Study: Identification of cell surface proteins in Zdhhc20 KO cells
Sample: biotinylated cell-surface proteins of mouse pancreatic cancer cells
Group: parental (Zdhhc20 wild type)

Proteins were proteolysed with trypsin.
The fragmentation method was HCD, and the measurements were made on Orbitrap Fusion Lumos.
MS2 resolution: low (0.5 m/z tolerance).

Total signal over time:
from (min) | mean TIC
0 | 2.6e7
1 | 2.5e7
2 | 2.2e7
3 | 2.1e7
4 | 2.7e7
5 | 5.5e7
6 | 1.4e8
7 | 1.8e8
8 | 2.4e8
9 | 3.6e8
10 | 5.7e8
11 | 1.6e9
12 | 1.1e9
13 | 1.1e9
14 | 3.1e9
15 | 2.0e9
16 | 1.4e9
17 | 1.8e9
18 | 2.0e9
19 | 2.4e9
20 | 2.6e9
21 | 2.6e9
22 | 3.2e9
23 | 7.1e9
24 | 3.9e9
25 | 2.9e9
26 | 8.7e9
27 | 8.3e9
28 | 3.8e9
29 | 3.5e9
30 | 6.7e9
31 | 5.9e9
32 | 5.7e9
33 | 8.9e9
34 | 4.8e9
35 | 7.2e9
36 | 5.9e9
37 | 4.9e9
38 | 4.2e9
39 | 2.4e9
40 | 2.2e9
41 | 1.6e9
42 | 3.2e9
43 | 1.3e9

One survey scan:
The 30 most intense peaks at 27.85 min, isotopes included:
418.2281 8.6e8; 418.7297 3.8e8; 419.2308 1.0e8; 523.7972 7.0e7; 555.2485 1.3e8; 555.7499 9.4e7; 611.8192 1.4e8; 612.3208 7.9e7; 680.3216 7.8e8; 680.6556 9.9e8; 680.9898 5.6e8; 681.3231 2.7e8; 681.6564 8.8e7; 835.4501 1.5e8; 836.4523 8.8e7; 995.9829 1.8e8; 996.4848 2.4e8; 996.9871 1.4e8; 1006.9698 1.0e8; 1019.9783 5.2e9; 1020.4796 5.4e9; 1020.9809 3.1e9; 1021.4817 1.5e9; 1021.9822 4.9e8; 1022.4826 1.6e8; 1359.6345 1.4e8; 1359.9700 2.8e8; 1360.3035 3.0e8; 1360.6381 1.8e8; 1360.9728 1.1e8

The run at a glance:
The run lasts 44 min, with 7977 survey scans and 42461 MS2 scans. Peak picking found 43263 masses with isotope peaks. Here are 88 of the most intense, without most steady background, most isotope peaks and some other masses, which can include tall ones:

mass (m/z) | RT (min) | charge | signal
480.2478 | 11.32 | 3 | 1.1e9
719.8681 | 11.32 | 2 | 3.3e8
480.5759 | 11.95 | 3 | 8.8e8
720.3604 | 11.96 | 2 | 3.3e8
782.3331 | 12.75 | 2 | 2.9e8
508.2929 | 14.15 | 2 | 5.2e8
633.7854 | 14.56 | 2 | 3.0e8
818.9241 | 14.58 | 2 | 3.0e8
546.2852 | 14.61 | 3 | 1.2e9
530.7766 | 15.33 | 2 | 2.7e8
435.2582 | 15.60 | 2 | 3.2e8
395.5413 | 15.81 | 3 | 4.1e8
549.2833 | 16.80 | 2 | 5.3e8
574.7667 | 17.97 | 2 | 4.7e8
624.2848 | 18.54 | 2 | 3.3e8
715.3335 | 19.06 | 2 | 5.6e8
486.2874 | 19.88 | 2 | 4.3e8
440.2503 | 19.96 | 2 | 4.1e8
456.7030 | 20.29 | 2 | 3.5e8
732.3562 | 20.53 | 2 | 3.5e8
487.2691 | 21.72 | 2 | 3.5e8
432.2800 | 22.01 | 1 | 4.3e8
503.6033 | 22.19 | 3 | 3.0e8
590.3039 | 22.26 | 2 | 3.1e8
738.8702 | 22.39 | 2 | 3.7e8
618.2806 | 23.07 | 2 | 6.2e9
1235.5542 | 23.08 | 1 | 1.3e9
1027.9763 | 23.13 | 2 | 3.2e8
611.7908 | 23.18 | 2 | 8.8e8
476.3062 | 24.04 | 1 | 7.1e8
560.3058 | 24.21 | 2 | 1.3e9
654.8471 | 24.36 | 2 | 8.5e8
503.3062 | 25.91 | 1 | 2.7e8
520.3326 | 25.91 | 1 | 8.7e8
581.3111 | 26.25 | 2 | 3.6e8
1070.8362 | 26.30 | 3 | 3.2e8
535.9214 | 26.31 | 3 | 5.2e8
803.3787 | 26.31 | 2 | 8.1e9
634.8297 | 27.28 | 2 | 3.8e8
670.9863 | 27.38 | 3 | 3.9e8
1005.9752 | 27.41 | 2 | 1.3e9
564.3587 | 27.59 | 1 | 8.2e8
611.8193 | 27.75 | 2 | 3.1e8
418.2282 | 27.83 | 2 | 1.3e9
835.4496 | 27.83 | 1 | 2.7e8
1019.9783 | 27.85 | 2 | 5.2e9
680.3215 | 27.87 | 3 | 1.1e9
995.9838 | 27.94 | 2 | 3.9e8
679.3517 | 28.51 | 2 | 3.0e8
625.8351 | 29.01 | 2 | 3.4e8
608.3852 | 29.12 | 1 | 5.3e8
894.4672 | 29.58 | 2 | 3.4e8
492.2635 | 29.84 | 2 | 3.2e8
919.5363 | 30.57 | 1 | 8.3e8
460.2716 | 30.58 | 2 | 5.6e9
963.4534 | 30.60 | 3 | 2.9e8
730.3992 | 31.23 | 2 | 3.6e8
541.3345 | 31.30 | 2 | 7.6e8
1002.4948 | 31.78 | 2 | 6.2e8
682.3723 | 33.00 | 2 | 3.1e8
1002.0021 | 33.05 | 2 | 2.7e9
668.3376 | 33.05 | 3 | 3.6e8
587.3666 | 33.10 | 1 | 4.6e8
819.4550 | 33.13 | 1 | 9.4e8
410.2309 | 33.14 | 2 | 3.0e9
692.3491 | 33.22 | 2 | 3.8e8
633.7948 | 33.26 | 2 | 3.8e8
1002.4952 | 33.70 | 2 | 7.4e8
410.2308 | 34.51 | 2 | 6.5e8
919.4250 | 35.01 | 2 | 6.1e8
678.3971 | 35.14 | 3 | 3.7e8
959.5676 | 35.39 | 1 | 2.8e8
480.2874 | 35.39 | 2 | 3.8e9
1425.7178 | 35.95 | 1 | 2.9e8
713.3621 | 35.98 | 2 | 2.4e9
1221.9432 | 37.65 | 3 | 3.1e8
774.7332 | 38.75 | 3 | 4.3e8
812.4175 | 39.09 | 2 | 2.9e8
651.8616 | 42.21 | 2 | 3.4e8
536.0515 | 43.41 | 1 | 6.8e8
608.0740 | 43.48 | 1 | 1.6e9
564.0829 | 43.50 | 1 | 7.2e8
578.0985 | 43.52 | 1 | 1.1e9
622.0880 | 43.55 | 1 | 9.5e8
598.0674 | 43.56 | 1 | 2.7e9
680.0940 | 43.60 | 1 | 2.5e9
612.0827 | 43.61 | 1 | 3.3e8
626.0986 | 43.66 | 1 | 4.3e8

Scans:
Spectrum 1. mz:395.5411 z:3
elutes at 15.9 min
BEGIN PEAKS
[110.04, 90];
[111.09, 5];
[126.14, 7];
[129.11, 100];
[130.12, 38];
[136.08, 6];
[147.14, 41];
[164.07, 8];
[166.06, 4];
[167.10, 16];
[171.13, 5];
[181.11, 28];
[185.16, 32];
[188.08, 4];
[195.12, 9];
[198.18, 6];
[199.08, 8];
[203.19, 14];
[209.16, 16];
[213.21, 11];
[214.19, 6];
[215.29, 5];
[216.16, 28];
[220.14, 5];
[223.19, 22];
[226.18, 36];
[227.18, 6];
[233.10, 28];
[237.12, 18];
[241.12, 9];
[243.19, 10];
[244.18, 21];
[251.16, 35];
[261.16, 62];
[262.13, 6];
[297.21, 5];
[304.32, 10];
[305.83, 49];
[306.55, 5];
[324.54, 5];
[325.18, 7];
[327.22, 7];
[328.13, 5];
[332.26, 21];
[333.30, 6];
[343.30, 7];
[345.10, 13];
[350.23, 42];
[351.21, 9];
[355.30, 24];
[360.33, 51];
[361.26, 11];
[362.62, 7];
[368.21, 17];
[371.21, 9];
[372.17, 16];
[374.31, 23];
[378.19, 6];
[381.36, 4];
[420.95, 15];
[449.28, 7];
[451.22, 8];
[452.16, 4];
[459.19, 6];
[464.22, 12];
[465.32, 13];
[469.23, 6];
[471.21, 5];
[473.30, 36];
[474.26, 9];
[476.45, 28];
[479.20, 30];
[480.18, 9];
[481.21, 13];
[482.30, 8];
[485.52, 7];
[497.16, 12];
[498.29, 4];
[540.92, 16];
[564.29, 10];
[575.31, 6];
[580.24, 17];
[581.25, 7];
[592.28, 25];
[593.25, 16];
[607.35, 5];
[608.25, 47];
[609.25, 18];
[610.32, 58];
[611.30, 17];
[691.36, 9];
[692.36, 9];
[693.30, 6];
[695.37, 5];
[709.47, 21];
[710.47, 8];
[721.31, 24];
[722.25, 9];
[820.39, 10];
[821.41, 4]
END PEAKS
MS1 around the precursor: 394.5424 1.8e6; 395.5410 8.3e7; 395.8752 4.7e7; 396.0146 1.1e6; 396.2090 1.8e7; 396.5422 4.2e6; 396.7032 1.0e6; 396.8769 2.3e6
Top hit: SQEMVHLVNK
Confidence: near certain
Protein: CD44 antigen (Cd44, P15379)
Fragment matches:
y1: 147.14
y2: 261.16
y3: 360.33
y4: 473.30
y5: 610.32
y5++: 305.83
y6: 709.47
y6++: 355.30
y7++: 420.95
b2: 216.16
b3: 345.10
b5: 575.31
y1-H2O: 129.11
y2-H2O: 243.19
y2-NH3: 244.18
b2-NH3: 199.08
b3-H2O: 327.22
b4-NH3: 459.19
a2: 188.08
imm. H: 110.04
y3 isotope: 361.26
y4 isotope: 474.26
y5 isotope: 611.30
y6 isotope: 710.47

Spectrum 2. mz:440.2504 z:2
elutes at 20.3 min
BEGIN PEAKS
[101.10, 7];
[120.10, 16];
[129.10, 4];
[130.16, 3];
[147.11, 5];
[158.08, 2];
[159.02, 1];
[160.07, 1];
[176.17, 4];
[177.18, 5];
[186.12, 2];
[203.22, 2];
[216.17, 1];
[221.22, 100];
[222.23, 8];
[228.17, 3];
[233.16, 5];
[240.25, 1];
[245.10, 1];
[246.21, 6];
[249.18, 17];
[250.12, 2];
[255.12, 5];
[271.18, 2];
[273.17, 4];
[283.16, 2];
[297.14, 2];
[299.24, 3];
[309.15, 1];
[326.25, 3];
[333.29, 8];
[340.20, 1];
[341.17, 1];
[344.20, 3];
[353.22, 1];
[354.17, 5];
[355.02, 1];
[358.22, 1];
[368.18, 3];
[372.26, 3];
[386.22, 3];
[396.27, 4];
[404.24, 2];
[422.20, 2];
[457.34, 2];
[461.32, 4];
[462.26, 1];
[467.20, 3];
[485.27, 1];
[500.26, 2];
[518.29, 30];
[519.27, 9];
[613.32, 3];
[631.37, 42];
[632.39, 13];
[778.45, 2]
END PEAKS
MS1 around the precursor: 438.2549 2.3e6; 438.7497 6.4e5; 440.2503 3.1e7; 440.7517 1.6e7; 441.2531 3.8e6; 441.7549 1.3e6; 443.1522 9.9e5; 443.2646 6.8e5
Top hit: TFLGGASVK
Confidence: near certain
Protein: Mesothelin (Msln, Q61468)
Fragment matches:
y1: 147.11
y2: 246.21
y3: 333.29
y5: 461.32
y6: 518.29
y7: 631.37
y8: 778.45
b2: 249.18
y1-H2O: 129.10
y2-H2O: 228.17
y4-H2O: 386.22
y7-H2O: 613.32
b3-H2O: 344.20
a2: 221.22
imm. F: 120.10
y5 isotope: 462.26
y6 isotope: 519.27
y7 isotope: 632.39

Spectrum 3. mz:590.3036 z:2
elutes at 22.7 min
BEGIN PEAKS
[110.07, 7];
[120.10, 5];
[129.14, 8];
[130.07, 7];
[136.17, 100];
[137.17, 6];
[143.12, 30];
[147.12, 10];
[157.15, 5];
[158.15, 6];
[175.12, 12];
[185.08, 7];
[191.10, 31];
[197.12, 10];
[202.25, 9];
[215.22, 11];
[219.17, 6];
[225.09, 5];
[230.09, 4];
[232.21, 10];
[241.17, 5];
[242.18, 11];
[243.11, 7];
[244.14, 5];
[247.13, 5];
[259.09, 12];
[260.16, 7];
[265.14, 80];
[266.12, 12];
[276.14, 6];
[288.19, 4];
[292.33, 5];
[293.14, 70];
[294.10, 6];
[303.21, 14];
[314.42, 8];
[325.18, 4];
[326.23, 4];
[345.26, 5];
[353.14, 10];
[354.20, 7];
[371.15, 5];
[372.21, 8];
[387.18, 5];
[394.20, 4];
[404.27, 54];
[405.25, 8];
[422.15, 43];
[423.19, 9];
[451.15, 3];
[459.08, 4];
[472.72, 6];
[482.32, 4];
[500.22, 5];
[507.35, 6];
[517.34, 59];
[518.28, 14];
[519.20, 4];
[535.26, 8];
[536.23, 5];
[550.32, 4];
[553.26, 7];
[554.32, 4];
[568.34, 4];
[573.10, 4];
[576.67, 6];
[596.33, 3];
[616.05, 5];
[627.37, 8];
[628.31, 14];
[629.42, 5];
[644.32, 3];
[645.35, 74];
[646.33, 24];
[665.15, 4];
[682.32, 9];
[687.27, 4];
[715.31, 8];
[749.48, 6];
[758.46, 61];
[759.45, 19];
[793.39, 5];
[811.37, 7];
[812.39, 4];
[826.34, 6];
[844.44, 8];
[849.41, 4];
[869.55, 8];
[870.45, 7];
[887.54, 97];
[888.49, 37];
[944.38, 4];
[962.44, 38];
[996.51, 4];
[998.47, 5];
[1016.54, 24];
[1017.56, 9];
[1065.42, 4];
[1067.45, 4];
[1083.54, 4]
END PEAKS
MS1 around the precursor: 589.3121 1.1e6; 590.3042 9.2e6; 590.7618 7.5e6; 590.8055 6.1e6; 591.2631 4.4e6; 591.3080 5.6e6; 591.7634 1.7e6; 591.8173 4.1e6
Top hit: YEELQITAGR
Confidence: near certain
Protein: Keratin, type II cytoskeletal 1 (KRT1, P04264, Homo sapiens) (or a close relative), a common contaminant
Fragment matches:
y1: 175.12
y2: 232.21
y3: 303.21
y4: 404.27
y5: 517.34
y5++: 259.09
y6: 645.35
y7: 758.46
y8: 887.54
y9: 1016.54
b2: 293.14
b3: 422.15
b4: 535.26
y1-H2O: 157.15
y1-NH3: 158.15
y2-NH3: 215.22
y4-NH3: 387.18
y6-H2O: 627.37
y6-NH3: 628.31
y8-H2O: 869.55
y9-H2O: 998.47
a2: 265.14
a3: 394.20
a4: 507.35
a7: 849.41
y4 isotope: 405.25
b3 isotope: 423.19
y5 isotope: 518.28
y6-NH3 isotope: 629.42
y7 isotope: 759.45
y8 isotope: 888.49
y9 isotope: 1017.56

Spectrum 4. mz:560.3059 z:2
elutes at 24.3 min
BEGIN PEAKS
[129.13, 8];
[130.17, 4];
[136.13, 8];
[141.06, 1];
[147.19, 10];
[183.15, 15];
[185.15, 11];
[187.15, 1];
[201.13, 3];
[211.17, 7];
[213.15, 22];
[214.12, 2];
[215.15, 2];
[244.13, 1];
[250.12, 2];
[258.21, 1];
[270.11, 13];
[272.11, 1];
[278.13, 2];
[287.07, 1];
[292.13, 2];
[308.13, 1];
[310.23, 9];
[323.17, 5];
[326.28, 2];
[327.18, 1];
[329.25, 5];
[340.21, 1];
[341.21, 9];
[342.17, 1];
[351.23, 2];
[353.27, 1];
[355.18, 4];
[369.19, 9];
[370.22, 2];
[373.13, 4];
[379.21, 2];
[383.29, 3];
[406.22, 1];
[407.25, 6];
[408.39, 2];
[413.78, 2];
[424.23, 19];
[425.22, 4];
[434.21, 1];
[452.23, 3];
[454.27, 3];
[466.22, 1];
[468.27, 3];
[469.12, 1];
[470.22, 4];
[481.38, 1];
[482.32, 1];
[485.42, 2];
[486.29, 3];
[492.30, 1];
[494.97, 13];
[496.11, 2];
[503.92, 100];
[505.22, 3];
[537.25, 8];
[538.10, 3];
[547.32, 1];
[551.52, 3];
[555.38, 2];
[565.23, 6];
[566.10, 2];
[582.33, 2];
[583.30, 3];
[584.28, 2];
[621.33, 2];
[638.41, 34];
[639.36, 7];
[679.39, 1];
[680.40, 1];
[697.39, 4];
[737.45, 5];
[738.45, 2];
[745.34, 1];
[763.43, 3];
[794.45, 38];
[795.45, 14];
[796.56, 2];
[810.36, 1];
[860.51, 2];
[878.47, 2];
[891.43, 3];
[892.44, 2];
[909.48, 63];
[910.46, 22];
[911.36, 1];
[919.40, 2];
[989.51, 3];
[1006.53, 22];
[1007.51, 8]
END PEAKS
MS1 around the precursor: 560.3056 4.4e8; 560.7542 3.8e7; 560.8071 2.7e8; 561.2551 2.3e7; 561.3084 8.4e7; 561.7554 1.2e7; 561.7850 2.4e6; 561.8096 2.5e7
Top hit: LPDGVTINYK
Confidence: near certain
Protein: Integrin beta-1 (Itgb1, P09055)
Fragment matches:
y1: 147.19
y2: 310.23
y3: 424.23
y4: 537.25
y5: 638.41
y6: 737.45
y6++: 369.19
y7: 794.45
y8: 909.48
y9: 1006.53
y9++: 503.92
b2: 211.17
b3: 326.28
b4: 383.29
b6: 583.30
y1-H2O: 129.13
y3-NH3: 407.25
y5-NH3: 621.33
y8-H2O: 891.43
y9-NH3: 989.51
y9-H2O++: 494.97
b6-H2O: 565.23
a2: 183.15
a4: 355.18
a5: 454.27
imm. Y: 136.13
y3-NH3 isotope: 408.39
y3 isotope: 425.22
y4 isotope: 538.10
b6-H2O isotope: 566.10
y5 isotope: 639.36
y6 isotope: 738.45
y7 isotope: 795.45
y8 isotope: 910.46
y9 isotope: 1007.51

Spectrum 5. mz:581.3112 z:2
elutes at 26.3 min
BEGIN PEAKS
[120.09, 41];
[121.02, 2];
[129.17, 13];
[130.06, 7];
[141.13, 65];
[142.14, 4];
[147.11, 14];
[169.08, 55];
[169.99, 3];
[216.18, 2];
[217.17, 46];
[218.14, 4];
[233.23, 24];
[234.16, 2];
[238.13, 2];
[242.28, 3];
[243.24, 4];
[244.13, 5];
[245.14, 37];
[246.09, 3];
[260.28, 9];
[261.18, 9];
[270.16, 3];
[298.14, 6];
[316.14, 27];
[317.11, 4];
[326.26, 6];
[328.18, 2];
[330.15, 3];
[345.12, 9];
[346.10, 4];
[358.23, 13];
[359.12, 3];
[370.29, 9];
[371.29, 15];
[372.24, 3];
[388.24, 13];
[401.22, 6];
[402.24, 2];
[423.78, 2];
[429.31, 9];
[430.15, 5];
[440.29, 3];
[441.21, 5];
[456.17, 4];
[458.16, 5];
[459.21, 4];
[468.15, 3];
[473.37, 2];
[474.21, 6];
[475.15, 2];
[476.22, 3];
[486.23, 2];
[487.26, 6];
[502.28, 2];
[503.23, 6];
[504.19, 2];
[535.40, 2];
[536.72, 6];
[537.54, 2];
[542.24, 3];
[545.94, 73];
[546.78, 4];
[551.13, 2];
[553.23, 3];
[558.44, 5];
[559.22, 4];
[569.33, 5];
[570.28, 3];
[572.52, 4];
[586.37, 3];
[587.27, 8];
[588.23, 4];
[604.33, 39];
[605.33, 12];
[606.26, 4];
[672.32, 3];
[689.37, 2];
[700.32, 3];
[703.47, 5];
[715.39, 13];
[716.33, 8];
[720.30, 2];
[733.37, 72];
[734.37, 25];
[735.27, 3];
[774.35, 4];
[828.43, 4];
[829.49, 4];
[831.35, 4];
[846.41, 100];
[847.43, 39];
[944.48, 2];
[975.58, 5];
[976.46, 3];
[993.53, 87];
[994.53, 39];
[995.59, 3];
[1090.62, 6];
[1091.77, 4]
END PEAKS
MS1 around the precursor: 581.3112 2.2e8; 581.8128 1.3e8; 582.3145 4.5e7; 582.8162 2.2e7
Top hit: APFLETDQLK
Confidence: near certain
Protein: CD166 antigen (Alcam, Q61490)
Fragment matches:
y1: 147.11
y2: 260.28
y3: 388.24
y4: 503.23
y5: 604.33
y6: 733.37
y7: 846.41
y8: 993.53
y9: 1090.62
y9++: 545.94
b2: 169.08
b3: 316.14
b4: 429.31
b5: 558.44
b7: 774.35
y1-H2O: 129.17
y2-H2O: 242.28
y2-NH3: 243.24
y3-H2O: 370.29
y3-NH3: 371.29
y4-NH3: 486.23
y5-H2O: 586.37
y5-NH3: 587.27
y6-H2O: 715.39
y6-H2O++: 358.23
y7-H2O: 828.43
y7-NH3: 829.49
y8-H2O: 975.58
b3-H2O: 298.14
a2: 141.13
a4: 401.22
imm. F: 120.09
y3-NH3 isotope: 372.24
y4 isotope: 504.19
y5 isotope: 605.33
y6 isotope: 734.37
y7 isotope: 847.43
y8 isotope: 994.53
y9 isotope: 1091.77

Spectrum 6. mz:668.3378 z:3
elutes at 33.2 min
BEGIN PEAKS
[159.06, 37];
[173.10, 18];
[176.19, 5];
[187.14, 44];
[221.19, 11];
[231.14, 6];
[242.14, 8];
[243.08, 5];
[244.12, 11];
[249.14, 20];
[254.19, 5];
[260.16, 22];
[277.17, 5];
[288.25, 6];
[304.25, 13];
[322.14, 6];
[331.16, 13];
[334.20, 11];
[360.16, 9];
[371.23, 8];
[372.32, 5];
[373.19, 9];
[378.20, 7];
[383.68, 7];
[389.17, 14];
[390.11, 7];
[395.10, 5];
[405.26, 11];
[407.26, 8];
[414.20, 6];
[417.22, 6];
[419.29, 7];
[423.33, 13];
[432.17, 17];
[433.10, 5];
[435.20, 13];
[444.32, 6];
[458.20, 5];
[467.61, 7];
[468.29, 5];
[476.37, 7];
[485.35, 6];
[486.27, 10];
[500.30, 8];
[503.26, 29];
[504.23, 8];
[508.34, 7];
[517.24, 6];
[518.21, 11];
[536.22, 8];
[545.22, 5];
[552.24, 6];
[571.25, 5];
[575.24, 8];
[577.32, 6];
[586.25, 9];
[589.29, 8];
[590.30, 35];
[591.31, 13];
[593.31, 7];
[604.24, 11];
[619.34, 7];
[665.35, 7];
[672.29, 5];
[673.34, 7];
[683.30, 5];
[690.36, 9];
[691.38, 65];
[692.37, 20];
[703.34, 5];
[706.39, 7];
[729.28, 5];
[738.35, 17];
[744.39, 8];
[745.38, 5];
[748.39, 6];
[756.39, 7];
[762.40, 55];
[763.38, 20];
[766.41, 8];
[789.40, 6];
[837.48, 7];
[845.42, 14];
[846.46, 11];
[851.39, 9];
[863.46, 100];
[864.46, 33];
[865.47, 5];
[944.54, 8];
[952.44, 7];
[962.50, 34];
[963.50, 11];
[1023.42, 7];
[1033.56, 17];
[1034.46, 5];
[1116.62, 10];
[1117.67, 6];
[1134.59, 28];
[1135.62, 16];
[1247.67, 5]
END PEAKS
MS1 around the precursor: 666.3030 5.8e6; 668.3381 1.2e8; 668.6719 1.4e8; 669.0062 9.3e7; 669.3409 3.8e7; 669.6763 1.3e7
Top hit: GEFTGTYITAVTATSNEIK
Confidence: near certain
Protein: Avidin (AVD, P02701, Gallus gallus), a common contaminant
Fragment matches:
y2: 260.16
y3: 389.17
y4: 503.26
y5: 590.30
y6: 691.38
y7: 762.40
y8: 863.46
y9: 962.50
y10: 1033.56
y10++: 517.24
y11: 1134.59
y12: 1247.67
b2: 187.14
b3: 334.20
b4: 435.20
b6: 593.31
y2-H2O: 242.14
y3-H2O: 371.23
y4-H2O: 485.35
y6-H2O: 673.34
y7-H2O: 744.39
y8-H2O: 845.42
y9-H2O: 944.54
y11-H2O: 1116.62
b4-H2O: 417.22
b6-H2O: 575.24
b7-H2O: 738.35
b8-H2O: 851.39
b9-H2O: 952.44
a2: 159.06
y4 isotope: 504.23
y5 isotope: 591.31
y6 isotope: 692.37
y7 isotope: 763.38
y8 isotope: 864.46
y9 isotope: 963.50
y10 isotope: 1034.46
y11-H2O isotope: 1117.67
y11 isotope: 1135.62

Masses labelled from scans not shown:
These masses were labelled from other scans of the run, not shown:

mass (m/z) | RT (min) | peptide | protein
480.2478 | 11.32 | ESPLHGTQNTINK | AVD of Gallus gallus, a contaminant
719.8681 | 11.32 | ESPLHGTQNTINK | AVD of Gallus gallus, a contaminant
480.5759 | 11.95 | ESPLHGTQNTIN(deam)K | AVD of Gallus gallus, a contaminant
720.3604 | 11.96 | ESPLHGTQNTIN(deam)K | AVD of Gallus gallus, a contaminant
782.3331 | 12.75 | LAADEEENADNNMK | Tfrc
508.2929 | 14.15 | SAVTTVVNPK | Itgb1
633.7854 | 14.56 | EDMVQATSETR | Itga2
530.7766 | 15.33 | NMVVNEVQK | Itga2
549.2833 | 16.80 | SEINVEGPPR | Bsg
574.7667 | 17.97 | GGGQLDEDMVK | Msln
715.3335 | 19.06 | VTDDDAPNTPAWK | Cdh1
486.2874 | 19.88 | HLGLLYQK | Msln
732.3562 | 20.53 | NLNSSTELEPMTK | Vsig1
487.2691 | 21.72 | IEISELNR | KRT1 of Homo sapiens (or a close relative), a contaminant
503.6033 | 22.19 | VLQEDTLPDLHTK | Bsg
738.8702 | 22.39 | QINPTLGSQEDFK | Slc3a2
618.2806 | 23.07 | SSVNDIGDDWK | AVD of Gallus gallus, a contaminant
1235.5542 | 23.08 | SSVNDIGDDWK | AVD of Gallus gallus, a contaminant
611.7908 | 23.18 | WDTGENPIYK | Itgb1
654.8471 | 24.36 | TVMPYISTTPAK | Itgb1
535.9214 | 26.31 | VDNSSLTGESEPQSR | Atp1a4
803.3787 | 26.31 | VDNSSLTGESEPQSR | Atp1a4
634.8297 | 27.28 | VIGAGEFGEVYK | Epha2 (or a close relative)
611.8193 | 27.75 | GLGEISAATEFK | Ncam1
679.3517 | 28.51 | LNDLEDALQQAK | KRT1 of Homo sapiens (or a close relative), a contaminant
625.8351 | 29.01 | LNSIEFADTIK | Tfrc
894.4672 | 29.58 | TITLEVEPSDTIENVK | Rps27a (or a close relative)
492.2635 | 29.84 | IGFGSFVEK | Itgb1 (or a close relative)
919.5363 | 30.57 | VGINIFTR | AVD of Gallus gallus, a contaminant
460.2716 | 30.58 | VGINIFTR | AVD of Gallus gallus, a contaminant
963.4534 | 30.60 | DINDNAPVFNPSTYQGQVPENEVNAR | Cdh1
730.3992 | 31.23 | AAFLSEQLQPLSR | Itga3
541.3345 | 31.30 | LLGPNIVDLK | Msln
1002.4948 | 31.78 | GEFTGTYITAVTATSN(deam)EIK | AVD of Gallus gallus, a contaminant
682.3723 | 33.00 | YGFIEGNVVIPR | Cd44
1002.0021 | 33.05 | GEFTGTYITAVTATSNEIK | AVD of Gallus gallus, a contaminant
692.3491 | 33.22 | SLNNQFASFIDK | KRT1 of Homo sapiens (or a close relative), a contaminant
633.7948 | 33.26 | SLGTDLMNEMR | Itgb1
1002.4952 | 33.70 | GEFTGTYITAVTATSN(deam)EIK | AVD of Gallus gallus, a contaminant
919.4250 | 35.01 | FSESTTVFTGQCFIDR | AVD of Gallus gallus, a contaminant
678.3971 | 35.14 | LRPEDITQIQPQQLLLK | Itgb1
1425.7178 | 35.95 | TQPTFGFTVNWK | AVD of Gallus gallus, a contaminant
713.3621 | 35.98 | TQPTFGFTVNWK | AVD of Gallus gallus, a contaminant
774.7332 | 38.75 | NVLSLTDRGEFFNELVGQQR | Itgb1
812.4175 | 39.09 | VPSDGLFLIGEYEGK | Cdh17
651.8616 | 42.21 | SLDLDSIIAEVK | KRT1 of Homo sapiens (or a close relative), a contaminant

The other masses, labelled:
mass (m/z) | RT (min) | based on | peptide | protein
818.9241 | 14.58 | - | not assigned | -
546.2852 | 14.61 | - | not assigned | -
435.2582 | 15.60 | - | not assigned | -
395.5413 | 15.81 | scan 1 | SQEMVHLVNK | Cd44
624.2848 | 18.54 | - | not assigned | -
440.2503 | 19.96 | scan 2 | TFLGGASVK | Msln
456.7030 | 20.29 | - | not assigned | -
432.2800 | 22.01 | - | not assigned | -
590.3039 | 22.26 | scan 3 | YEELQITAGR | KRT1 of Homo sapiens (or a close relative), a contaminant
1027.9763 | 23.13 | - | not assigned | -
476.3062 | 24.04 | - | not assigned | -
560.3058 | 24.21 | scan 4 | LPDGVTINYK | Itgb1
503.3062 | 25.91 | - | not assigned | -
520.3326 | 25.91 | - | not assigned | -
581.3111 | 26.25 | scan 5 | APFLETDQLK | Alcam
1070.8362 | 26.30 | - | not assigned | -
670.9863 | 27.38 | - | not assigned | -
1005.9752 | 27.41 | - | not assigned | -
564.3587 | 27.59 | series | likely a PEG-type polymer or detergent, one of a series with steps of C2H4O | -
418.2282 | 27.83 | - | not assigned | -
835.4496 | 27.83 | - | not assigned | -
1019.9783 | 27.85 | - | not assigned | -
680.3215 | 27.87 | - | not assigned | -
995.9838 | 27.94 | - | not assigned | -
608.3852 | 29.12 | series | likely a PEG-type polymer or detergent, one of a series with steps of C2H4O | -
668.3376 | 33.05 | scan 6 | GEFTGTYITAVTATSNEIK | AVD of Gallus gallus, a contaminant
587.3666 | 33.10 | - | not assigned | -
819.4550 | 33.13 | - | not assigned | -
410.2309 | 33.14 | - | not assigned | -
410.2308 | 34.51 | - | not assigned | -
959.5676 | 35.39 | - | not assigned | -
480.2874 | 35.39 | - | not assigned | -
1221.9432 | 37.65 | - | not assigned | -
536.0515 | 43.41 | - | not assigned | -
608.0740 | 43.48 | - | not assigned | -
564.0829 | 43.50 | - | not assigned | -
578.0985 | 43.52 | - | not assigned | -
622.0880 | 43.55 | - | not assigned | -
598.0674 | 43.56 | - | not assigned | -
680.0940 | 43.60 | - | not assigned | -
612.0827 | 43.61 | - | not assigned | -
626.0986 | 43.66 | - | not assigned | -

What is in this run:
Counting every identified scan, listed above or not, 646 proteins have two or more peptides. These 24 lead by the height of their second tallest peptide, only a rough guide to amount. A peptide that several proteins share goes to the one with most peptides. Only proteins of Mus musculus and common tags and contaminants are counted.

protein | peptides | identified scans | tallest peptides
Avidin (AVD, P02701, Gallus gallus), a common contaminant | 33 | 321 | 6.2e9 5.6e9 2.7e9
Integrin beta-1 (Itgb1, P09055) | 39 | 245 | 1.3e9 8.8e8 8.5e8
Mesothelin (Msln, Q61468) | 20 | 168 | 7.6e8 4.7e8 4.3e8
Keratin, type II cytoskeletal 1 (KRT1, P04264, Homo sapiens), a common contaminant | 53 | 258 | 3.8e8 3.5e8 3.4e8
CD44 antigen (Cd44, P15379) | 19 | 178 | 4.1e8 3.1e8 2.6e8
Basigin (Bsg, P18572) | 16 | 80 | 5.3e8 3.0e8 2.4e8
Transferrin receptor protein 1 (Tfrc, Q62351) | 48 | 209 | 3.4e8 2.9e8 2.6e8
Cadherin-1 (Cdh1, P09803) | 53 | 176 | 5.6e8 2.9e8 2.0e8
Integrin alpha-2 (Itga2, Q62469) | 52 | 257 | 3.0e8 2.7e8 2.5e8
Amino acid transporter heavy chain SLC3A2 (Slc3a2, P10852) | 31 | 140 | 3.7e8 2.5e8 2.2e8
V-set and immunoglobulin domain-containing protein 1 (Vsig1, Q9D2J4) | 6 | 53 | 3.5e8 2.5e8 3.4e7
Cadherin-17 (Cdh17, Q9R100) | 43 | 211 | 2.9e8 2.3e8 2.3e8
Keratin, type I cytoskeletal 10 (KRT10, P13645, Homo sapiens), a common contaminant | 32 | 125 | 2.2e8 2.1e8 1.9e8
Neural cell adhesion molecule 1 (Ncam1, P13595) | 53 | 261 | 3.1e8 2.0e8 1.5e8
Ephrin type-A receptor 2 (Epha2, Q03145) | 56 | 234 | 3.8e8 2.0e8 1.7e8
Sodium/potassium-transporting ATPase subunit alpha-1 (Atp1a1, Q8VDN2) | 55 | 148 | 2.3e8 1.9e8 1.6e8
Integrin alpha-3 (Itga3, Q62470) | 45 | 155 | 3.6e8 1.7e8 1.5e8
Keratin, type I cytoskeletal 9 (KRT9, P35527, Homo sapiens), a common contaminant | 36 | 135 | 2.3e8 1.7e8 1.5e8
CD166 antigen (Alcam, Q61490) | 33 | 107 | 3.6e8 1.6e8 1.1e8
Cell adhesion molecule 1 (Cadm1, Q8R5M8) | 15 | 50 | 2.2e8 1.6e8 1.4e8
Coxsackievirus and adenovirus receptor homolog (Cxadr, P97792) | 19 | 86 | 2.6e8 1.5e8 1.3e8
Cadherin-2 (Cdh2, P15116) | 33 | 156 | 1.6e8 1.4e8 1.0e8
Alpha-S1-casein (CSN1S1, P02662, Bos taurus), a common contaminant | 6 | 15 | 1.6e8 1.3e8 8.7e7
Plexin-B2 (Plxnb2, B2RXS4) | 66 | 182 | 1.6e8 1.2e8 1.1e8

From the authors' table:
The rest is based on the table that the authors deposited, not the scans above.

== Cell-surface proteome of parental mouse pancreatic cancer cells (1 to 196 of 589) ==

Cultured mouse pancreatic ductal adenocarcinoma cells had their exposed surface proteins tagged with a membrane-impermeable, cleavable biotin reagent. The tagged proteins were then captured and identified by label-free mass spectrometry. These are the unmodified parental cells used as the reference for a Zdhhc20 knockout, a palmitoyl transferase linked to metastatic outgrowth.

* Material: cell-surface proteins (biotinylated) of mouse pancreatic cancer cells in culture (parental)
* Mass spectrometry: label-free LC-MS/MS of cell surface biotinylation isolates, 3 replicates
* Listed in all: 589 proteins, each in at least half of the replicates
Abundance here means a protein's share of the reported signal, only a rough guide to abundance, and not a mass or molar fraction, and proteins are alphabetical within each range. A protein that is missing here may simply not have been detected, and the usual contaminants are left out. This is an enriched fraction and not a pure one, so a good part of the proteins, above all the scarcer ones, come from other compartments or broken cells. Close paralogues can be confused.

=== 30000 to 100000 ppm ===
* Cdh1 [P09803] — usual location: cell junction and adherens junction
* Cdh17 [Q9R100] — usual location: cell membrane
* Cdh2 [P15116] — usual location: cell membrane and sarcolemma
* Itga2 [Q62469] — usual location: membrane
* Itgb1 [P09055] — usual location: cell membrane and cell projection
* Msln [Q61468] — usual location: cell membrane and Golgi
* Myh9 [Q8VDD5] — usual location: cytoplasm and cytoskeleton
* Slc3a2 [P10852] — usual location: apical cell membrane and cell membrane
* Tfrc [Q62351] — usual location: cell membrane and melanosome

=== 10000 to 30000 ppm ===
* Alcam [Q61490] — usual location: cell membrane and cell projection
* Atp1a1 [Q8VDN2] — usual location: cell membrane and basolateral cell membrane
* Bsg [P18572] — usual location: cell membrane and photoreceptor inner segment
* Cd44 [P15379] — usual location: cell membrane and cell projection
* Cxadr [P97792] — usual location: cell membrane and basolateral cell membrane
* Epha2 [Q03145] — usual location: cell membrane and cell projection
* Flna [Q8BTM8] — usual location: cytoplasm and cell cortex
* Flnb [Q80X90] — usual location: cytoplasm and cell cortex
* Itga3 [Q62470] — usual location: cell membrane and cell projection
* Itga6 [Q61739] — usual location: cell membrane
* Itgb4 [A2A863] — usual location: cell membrane and cell junction
* Ldlr [P35951] — usual location: cell membrane and membrane
* Ncam1 [P13595] — usual location: cell membrane
* Plxnb2 [B2RXS4] — usual location: cell membrane

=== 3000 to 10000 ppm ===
* Acaca [Q5SWU9] — usual location: cytoplasm and cytosol
* Actb/Actg1 [P60710] — usual location: cytoplasm and cytoskeleton
* Atp1b1 [P14094] — usual location: cell membrane and apical cell membrane
* Atp1b3 [P97370] — usual location: apical cell membrane and basolateral cell membrane
* Axl [Q00993] — usual location: cell membrane
* Cadm1 [Q8R5M8] — usual location: cell membrane and synaptic cell membrane
* Ctnnd1 [P30999] — usual location: cell junction and adherens junction
* Dag1 [Q62165] — usual location: secreted and extracellular space
* Efnb2 [P52800] — usual location: cell membrane and cell junction
* Egfr [Q01279] — usual location: cell membrane and endoplasmic reticulum
* Enpp1 [P06802] — usual location: cell membrane and basolateral cell membrane
* Epha4 [Q03137] — usual location: cell membrane and cell projection
* F11r [O88792] — usual location: cell junction and tight junction
* Fasn [P19096] — usual location: cytoplasm and melanosome
* Hsp90ab1 [P11499] — usual location: cytoplasm and melanosome
* Hspa8 [P63017] — usual location: cytoplasm and melanosome
* Itgav [P43406] — usual location: cell membrane and cell junction
* Kirrel1 [Q80W68] — usual location: cell membrane
* Pkm [P52480] — usual location: cytoplasm and nucleus
* Plxna1 [P70206] — usual location: cell membrane
* Podxl [Q9R0M4] — usual location: apical cell membrane and cell projection
* Ptgfrn [Q9WV91] — usual location: endoplasmic reticulum and Golgi
* Slc16a1 [P53986] — usual location: cell membrane and basolateral cell membrane
* Slc7a6 [Q8BGK6] — usual location: cell membrane
* Tln1 [P26039] — usual location: cell projection and ruffle membrane
* Tuba1b/Tuba1a/Tuba3a [P05213] — usual location: cytoplasm and cytoskeleton
* Tubb4b [P68372] — usual location: cytoplasm and cytoskeleton
* Uba52/Rps27a/Ubb/… [P62984] — usual location: cytoplasm and nucleus
* Unc5b [Q8K1S3] — usual location: cell membrane and membrane raft
* Vcam1 [P29533] — usual location: cell membrane and secreted
* Vnn1 [Q9Z0K8] — usual location: cell membrane
* Vsig1 [Q9D2J4] — usual location: membrane

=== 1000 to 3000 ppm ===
* Actn4 [P57780] — usual location: nucleus and cytoplasm
* Anxa2 [P07356] — usual location: secreted and extracellular space
* Bcam [Q9R069] — usual location: cell membrane
* Cd14 [P10810] — usual location: cell membrane and secreted
* Cd99l2 [Q8BIF0] — usual location: cell membrane and cell junction
* Cdhr2 [E9Q7P9] — usual location: apical cell membrane and cell projection
* Clca3a1 [Q9QX15] — usual location: cell membrane
* Cltc [Q68FD5] — usual location: cytoplasmic vesicle membrane and membrane
* Cnnm4 [Q69ZF7] — usual location: cell membrane
* Cr1l [Q64735] — usual location: membrane
* Ctnna1 [P26231] — usual location: cytoplasm and cytoskeleton
* Ece1 [Q4PZA2] — usual location: cell membrane
* Eef1a1 [P10126] — usual location: cytoplasm and nucleus
* Eef2 [P58252] — usual location: cytoplasm and nucleus
* Eprs1 [Q8CGC7] — usual location: cytoplasm and cytosol
* Erbb2 [P70424] — usual location: cell membrane and cell projection
* F3 [P20352] — usual location: membrane
* Fam234a [Q8C0Z1] — usual location: membrane
* Flnc [Q8VHX6] — usual location: cytoplasm and membrane
* Flrt3 [Q8BGT1] — usual location: cell membrane and presynaptic cell membrane
* Gapdh [P16858] — usual location: cytoplasm and cytosol
* Gpc1 [Q9QZF2] — usual location: cell membrane and endosome
* Hsp90b1 [P08113] — usual location: endoplasmic reticulum and sarcoplasmic reticulum lumen
* Hspa5 [P20029] — usual location: endoplasmic reticulum and melanosome
* Hspd1 [P63038] — usual location: mitochondrion
* Icam1 [P13597] — usual location: membrane
* Igf1r [Q60751] — usual location: cell membrane
* Insr [P15208] — usual location: cell membrane and recycling endosome membrane
* Iqgap1 [Q9JKF1] — usual location: cell membrane and nucleus
* Itga1 [Q3V3R4] — usual location: membrane
* Itga5 [P11688] — usual location: cell membrane and cell junction
* Itgb3 [O54890] — usual location: cell membrane and cell projection
* Jam2 [Q9JI59] — usual location: cell membrane and cell junction
* Krt8 [P11679] — usual location: cytoplasm and nucleus
* Lamp1 [P11438] — usual location: lysosome and endosome membrane
* Lgals9 [O08573] — usual location: cytoplasm and nucleus
* Met [P16056] — usual location: membrane
* Myof [Q69ZN7] — usual location: cell membrane and nucleus
* Myrf [Q3UR85] — usual location: endoplasmic reticulum and nucleus
* Nectin2 [P32507] — usual location: cell membrane
* Nectin3 [Q9JLB9] — usual location: cell membrane and postsynaptic cell membrane
* Neo1 [P97798] — usual location: cell membrane
* Notch2 [O35516] — usual location: cell membrane and nucleus
* Nt5e [Q61503] — usual location: cell membrane
* Pdia3 [P27773] — usual location: endoplasmic reticulum and melanosome
* Plec [Q9QXS1] — usual location: cytoplasm and cytoskeleton
* Ptk7 [Q8BKG3] — usual location: membrane and cell junction
* Ptprf [A2A8L5] — usual location: membrane
* Ptprk [P35822] — usual location: membrane
* Ranbp2 [Q9ERU9] — usual location: nucleus and nuclear pore complex
* Slc12a2 [P55012] — usual location: basolateral cell membrane
* Slc25a24 [Q8BMD8] — usual location: mitochondrion
* Slc25a4 [P48962] — usual location: mitochondrion and membrane
* Slc7a5 [Q9Z127] — usual location: apical cell membrane and cell membrane
* Tspan8 [Q8R3G9] — usual location: cell membrane
* Tubb5 [P99024] — usual location: cytoplasm and cytoskeleton
* Vim [P20152] — usual location: cytoplasm and cytoskeleton

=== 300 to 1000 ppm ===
* Actn1 [Q7TPR4] — usual location: cytoplasm and cytoskeleton
* Adam10 [O35598] — usual location: cell membrane and Golgi
* Adam9 [Q61072] — usual location: cell membrane
* Adgre5 [Q9Z0M6] — usual location: cell membrane and secreted
* Alg5 [Q9DB25] — usual location: endoplasmic reticulum
* Ano6 [Q6P9J9] — usual location: cell membrane
* Antxr2 [Q6DFX2] — usual location: membrane
* Atp2a2 [O55143] — usual location: endoplasmic reticulum and sarcoplasmic reticulum membrane
* Atp2b1 [G5E829] — usual location: cell membrane and basolateral cell membrane
* Birc6 [O88738] — usual location: Golgi and endosome
* Cad [B2RQC6] — usual location: cytoplasm and nucleus
* Calr [P14211] — usual location: endoplasmic reticulum and cytoplasm
* Canx [P35564] — usual location: endoplasmic reticulum and mitochondrion
* Cd151 [O35566] — usual location: cell membrane
* Cd47 [Q61735] — usual location: cell membrane
* Cd9 [P40240] — usual location: cell membrane and membrane
* Cdh3 [P10287] — usual location: cell membrane
* Cemip2 [Q5FWI3] — usual location: cell membrane
* Cfl1 [P18760] — usual location: nucleus and cytoplasm
* Cspg4 [Q8VHY0] — usual location: cell membrane and apical cell membrane
* Ctnnb1 [Q02248] — usual location: cytoplasm and nucleus
* Cyb5r3 [Q9DCN2] — usual location: endoplasmic reticulum and mitochondrion
* Dcbld2 [Q91ZV3] — usual location: membrane
* Dync1h1 [Q9JHU4] — usual location: cytoplasm and cytoskeleton
* Efnb1 [P52795] — usual location: cell membrane and membrane raft
* Eno1 [P17182] — usual location: cytoplasm and cell membrane
* Ephb3 [P54754] — usual location: cell membrane and cell projection
* Ephb4 [P54761] — usual location: cell membrane
* Hmox2 [O70252] — usual location: microsome membrane and endoplasmic reticulum
* Hsp90aa1 [P07901] — usual location: nucleus and cytoplasm
* Hspa4 [Q61316] — usual location: cytoplasm
* Hspa9 [P38647] — usual location: mitochondrion and nucleus
* Huwe1 [Q7TMY8] — usual location: cytoplasm and nucleus
* Hyou1 [Q9JKR6] — usual location: endoplasmic reticulum
* Ifngr1 [P15261] — usual location: cell membrane
* Igsf3 [Q6ZQA6] — usual location: membrane
* Il6st [Q00560] — usual location: cell membrane
* Itgb5 [O70309] — usual location: cell membrane
* Kpnb1 [P70168] — usual location: cytoplasm and nucleus
* Krt18 [P05784] — usual location: nucleus and cytoplasm
* Lgals1 [P16045] — usual location: secreted and extracellular space
* Lgals3 [P16110] — usual location: cytoplasm and nucleus
* Lgals4 [Q8K419]
* Lnpep [Q8C129] — usual location: cell membrane and endomembrane system
* Mmp14 [P53690] — usual location: cell membrane and melanosome
* Mpzl1 [Q3TEW6] — usual location: membrane
* Msn [P26041] — usual location: cell membrane and cytoplasm
* Myh14 [Q6URW6]
* Nedd4 [P46935] — usual location: cytoplasm and nucleus
* Nes [Q6P5H2]
* Npm1 [Q61937] — usual location: nucleus and nucleolus
* Nptn [P97300] — usual location: cell membrane and postsynaptic density
* P10404, MLV-related proviral Env polyprotein — usual location: virion membrane and cell membrane
* P4hb [P09103] — usual location: endoplasmic reticulum and melanosome
* Parm1 [Q923D3] — usual location: cell membrane and Golgi
* Pear1 [Q8VIK5] — usual location: cell membrane and cell projection
* Pilra [Q2YFS3] — usual location: membrane
* Plaur [P35456] — usual location: cell membrane and secreted
* Plxna2 [P70207] — usual location: cell membrane
* Procr [Q64695] — usual location: membrane
* Psca [P57096] — usual location: cell membrane
* Ptpra [P18052] — usual location: cell membrane and cell junction
* Ptprj [Q64455] — usual location: cell membrane and cell projection
* Raet1b [O08603] — usual location: cell membrane
* Raet1c [O08604] — usual location: cell membrane
* Rell1 [Q8K2J7] — usual location: cell membrane
* S100a6 [P14069] — usual location: nucleus and cytoplasm
* Sdc1 [P18828] — usual location: membrane and secreted
* Sema4b [Q62179] — usual location: membrane
* Slc16a3 [P57787] — usual location: cell membrane and basolateral cell membrane
* Slc25a3 [Q8VEM8] — usual location: mitochondrion
* Slc38a2 [Q8CFE6] — usual location: cell membrane
* Slc7a1 [Q09143] — usual location: cell membrane
* Slc9a1 [Q61165] — usual location: cell membrane and basolateral cell membrane
* Slk [O54988] — usual location: cytoplasm
* Srrm2 [Q8BTI8] — usual location: nucleus
* Tgfbr2 [Q62312] — usual location: cell membrane and membrane raft
* Tjp2 [Q9Z0U1] — usual location: cell junction and adherens junction
* Tnfrsf10b [Q9QZM4] — usual location: membrane
* Tnks1bp1 [P58871] — usual location: nucleus and cytoplasm
* Tpi1 [P17751] — usual location: cytoplasm
* Tssk4 [Q9D411] — usual location: cytoplasmic vesicle and secretory vesicle
* Vars1 [Q9Z1Q9]
* Vcl [Q64727] — usual location: cell membrane and cell junction

Integrins (beta-1, alpha-2, alpha-3, alpha-6, beta-4), cadherins (E-, N- and cadherin-17), the transferrin receptor and mesothelin are among the most abundant proteins, as expected for an epithelial tumour cell surface. Cytoskeletal and chaperone proteins such as filamins, myosin-9, HSC70 and HSP90 are also abundant, which is common in biotin surface captures that pull down some intracellular material. Values are each protein's share of the total measured intensity, not absolute amounts.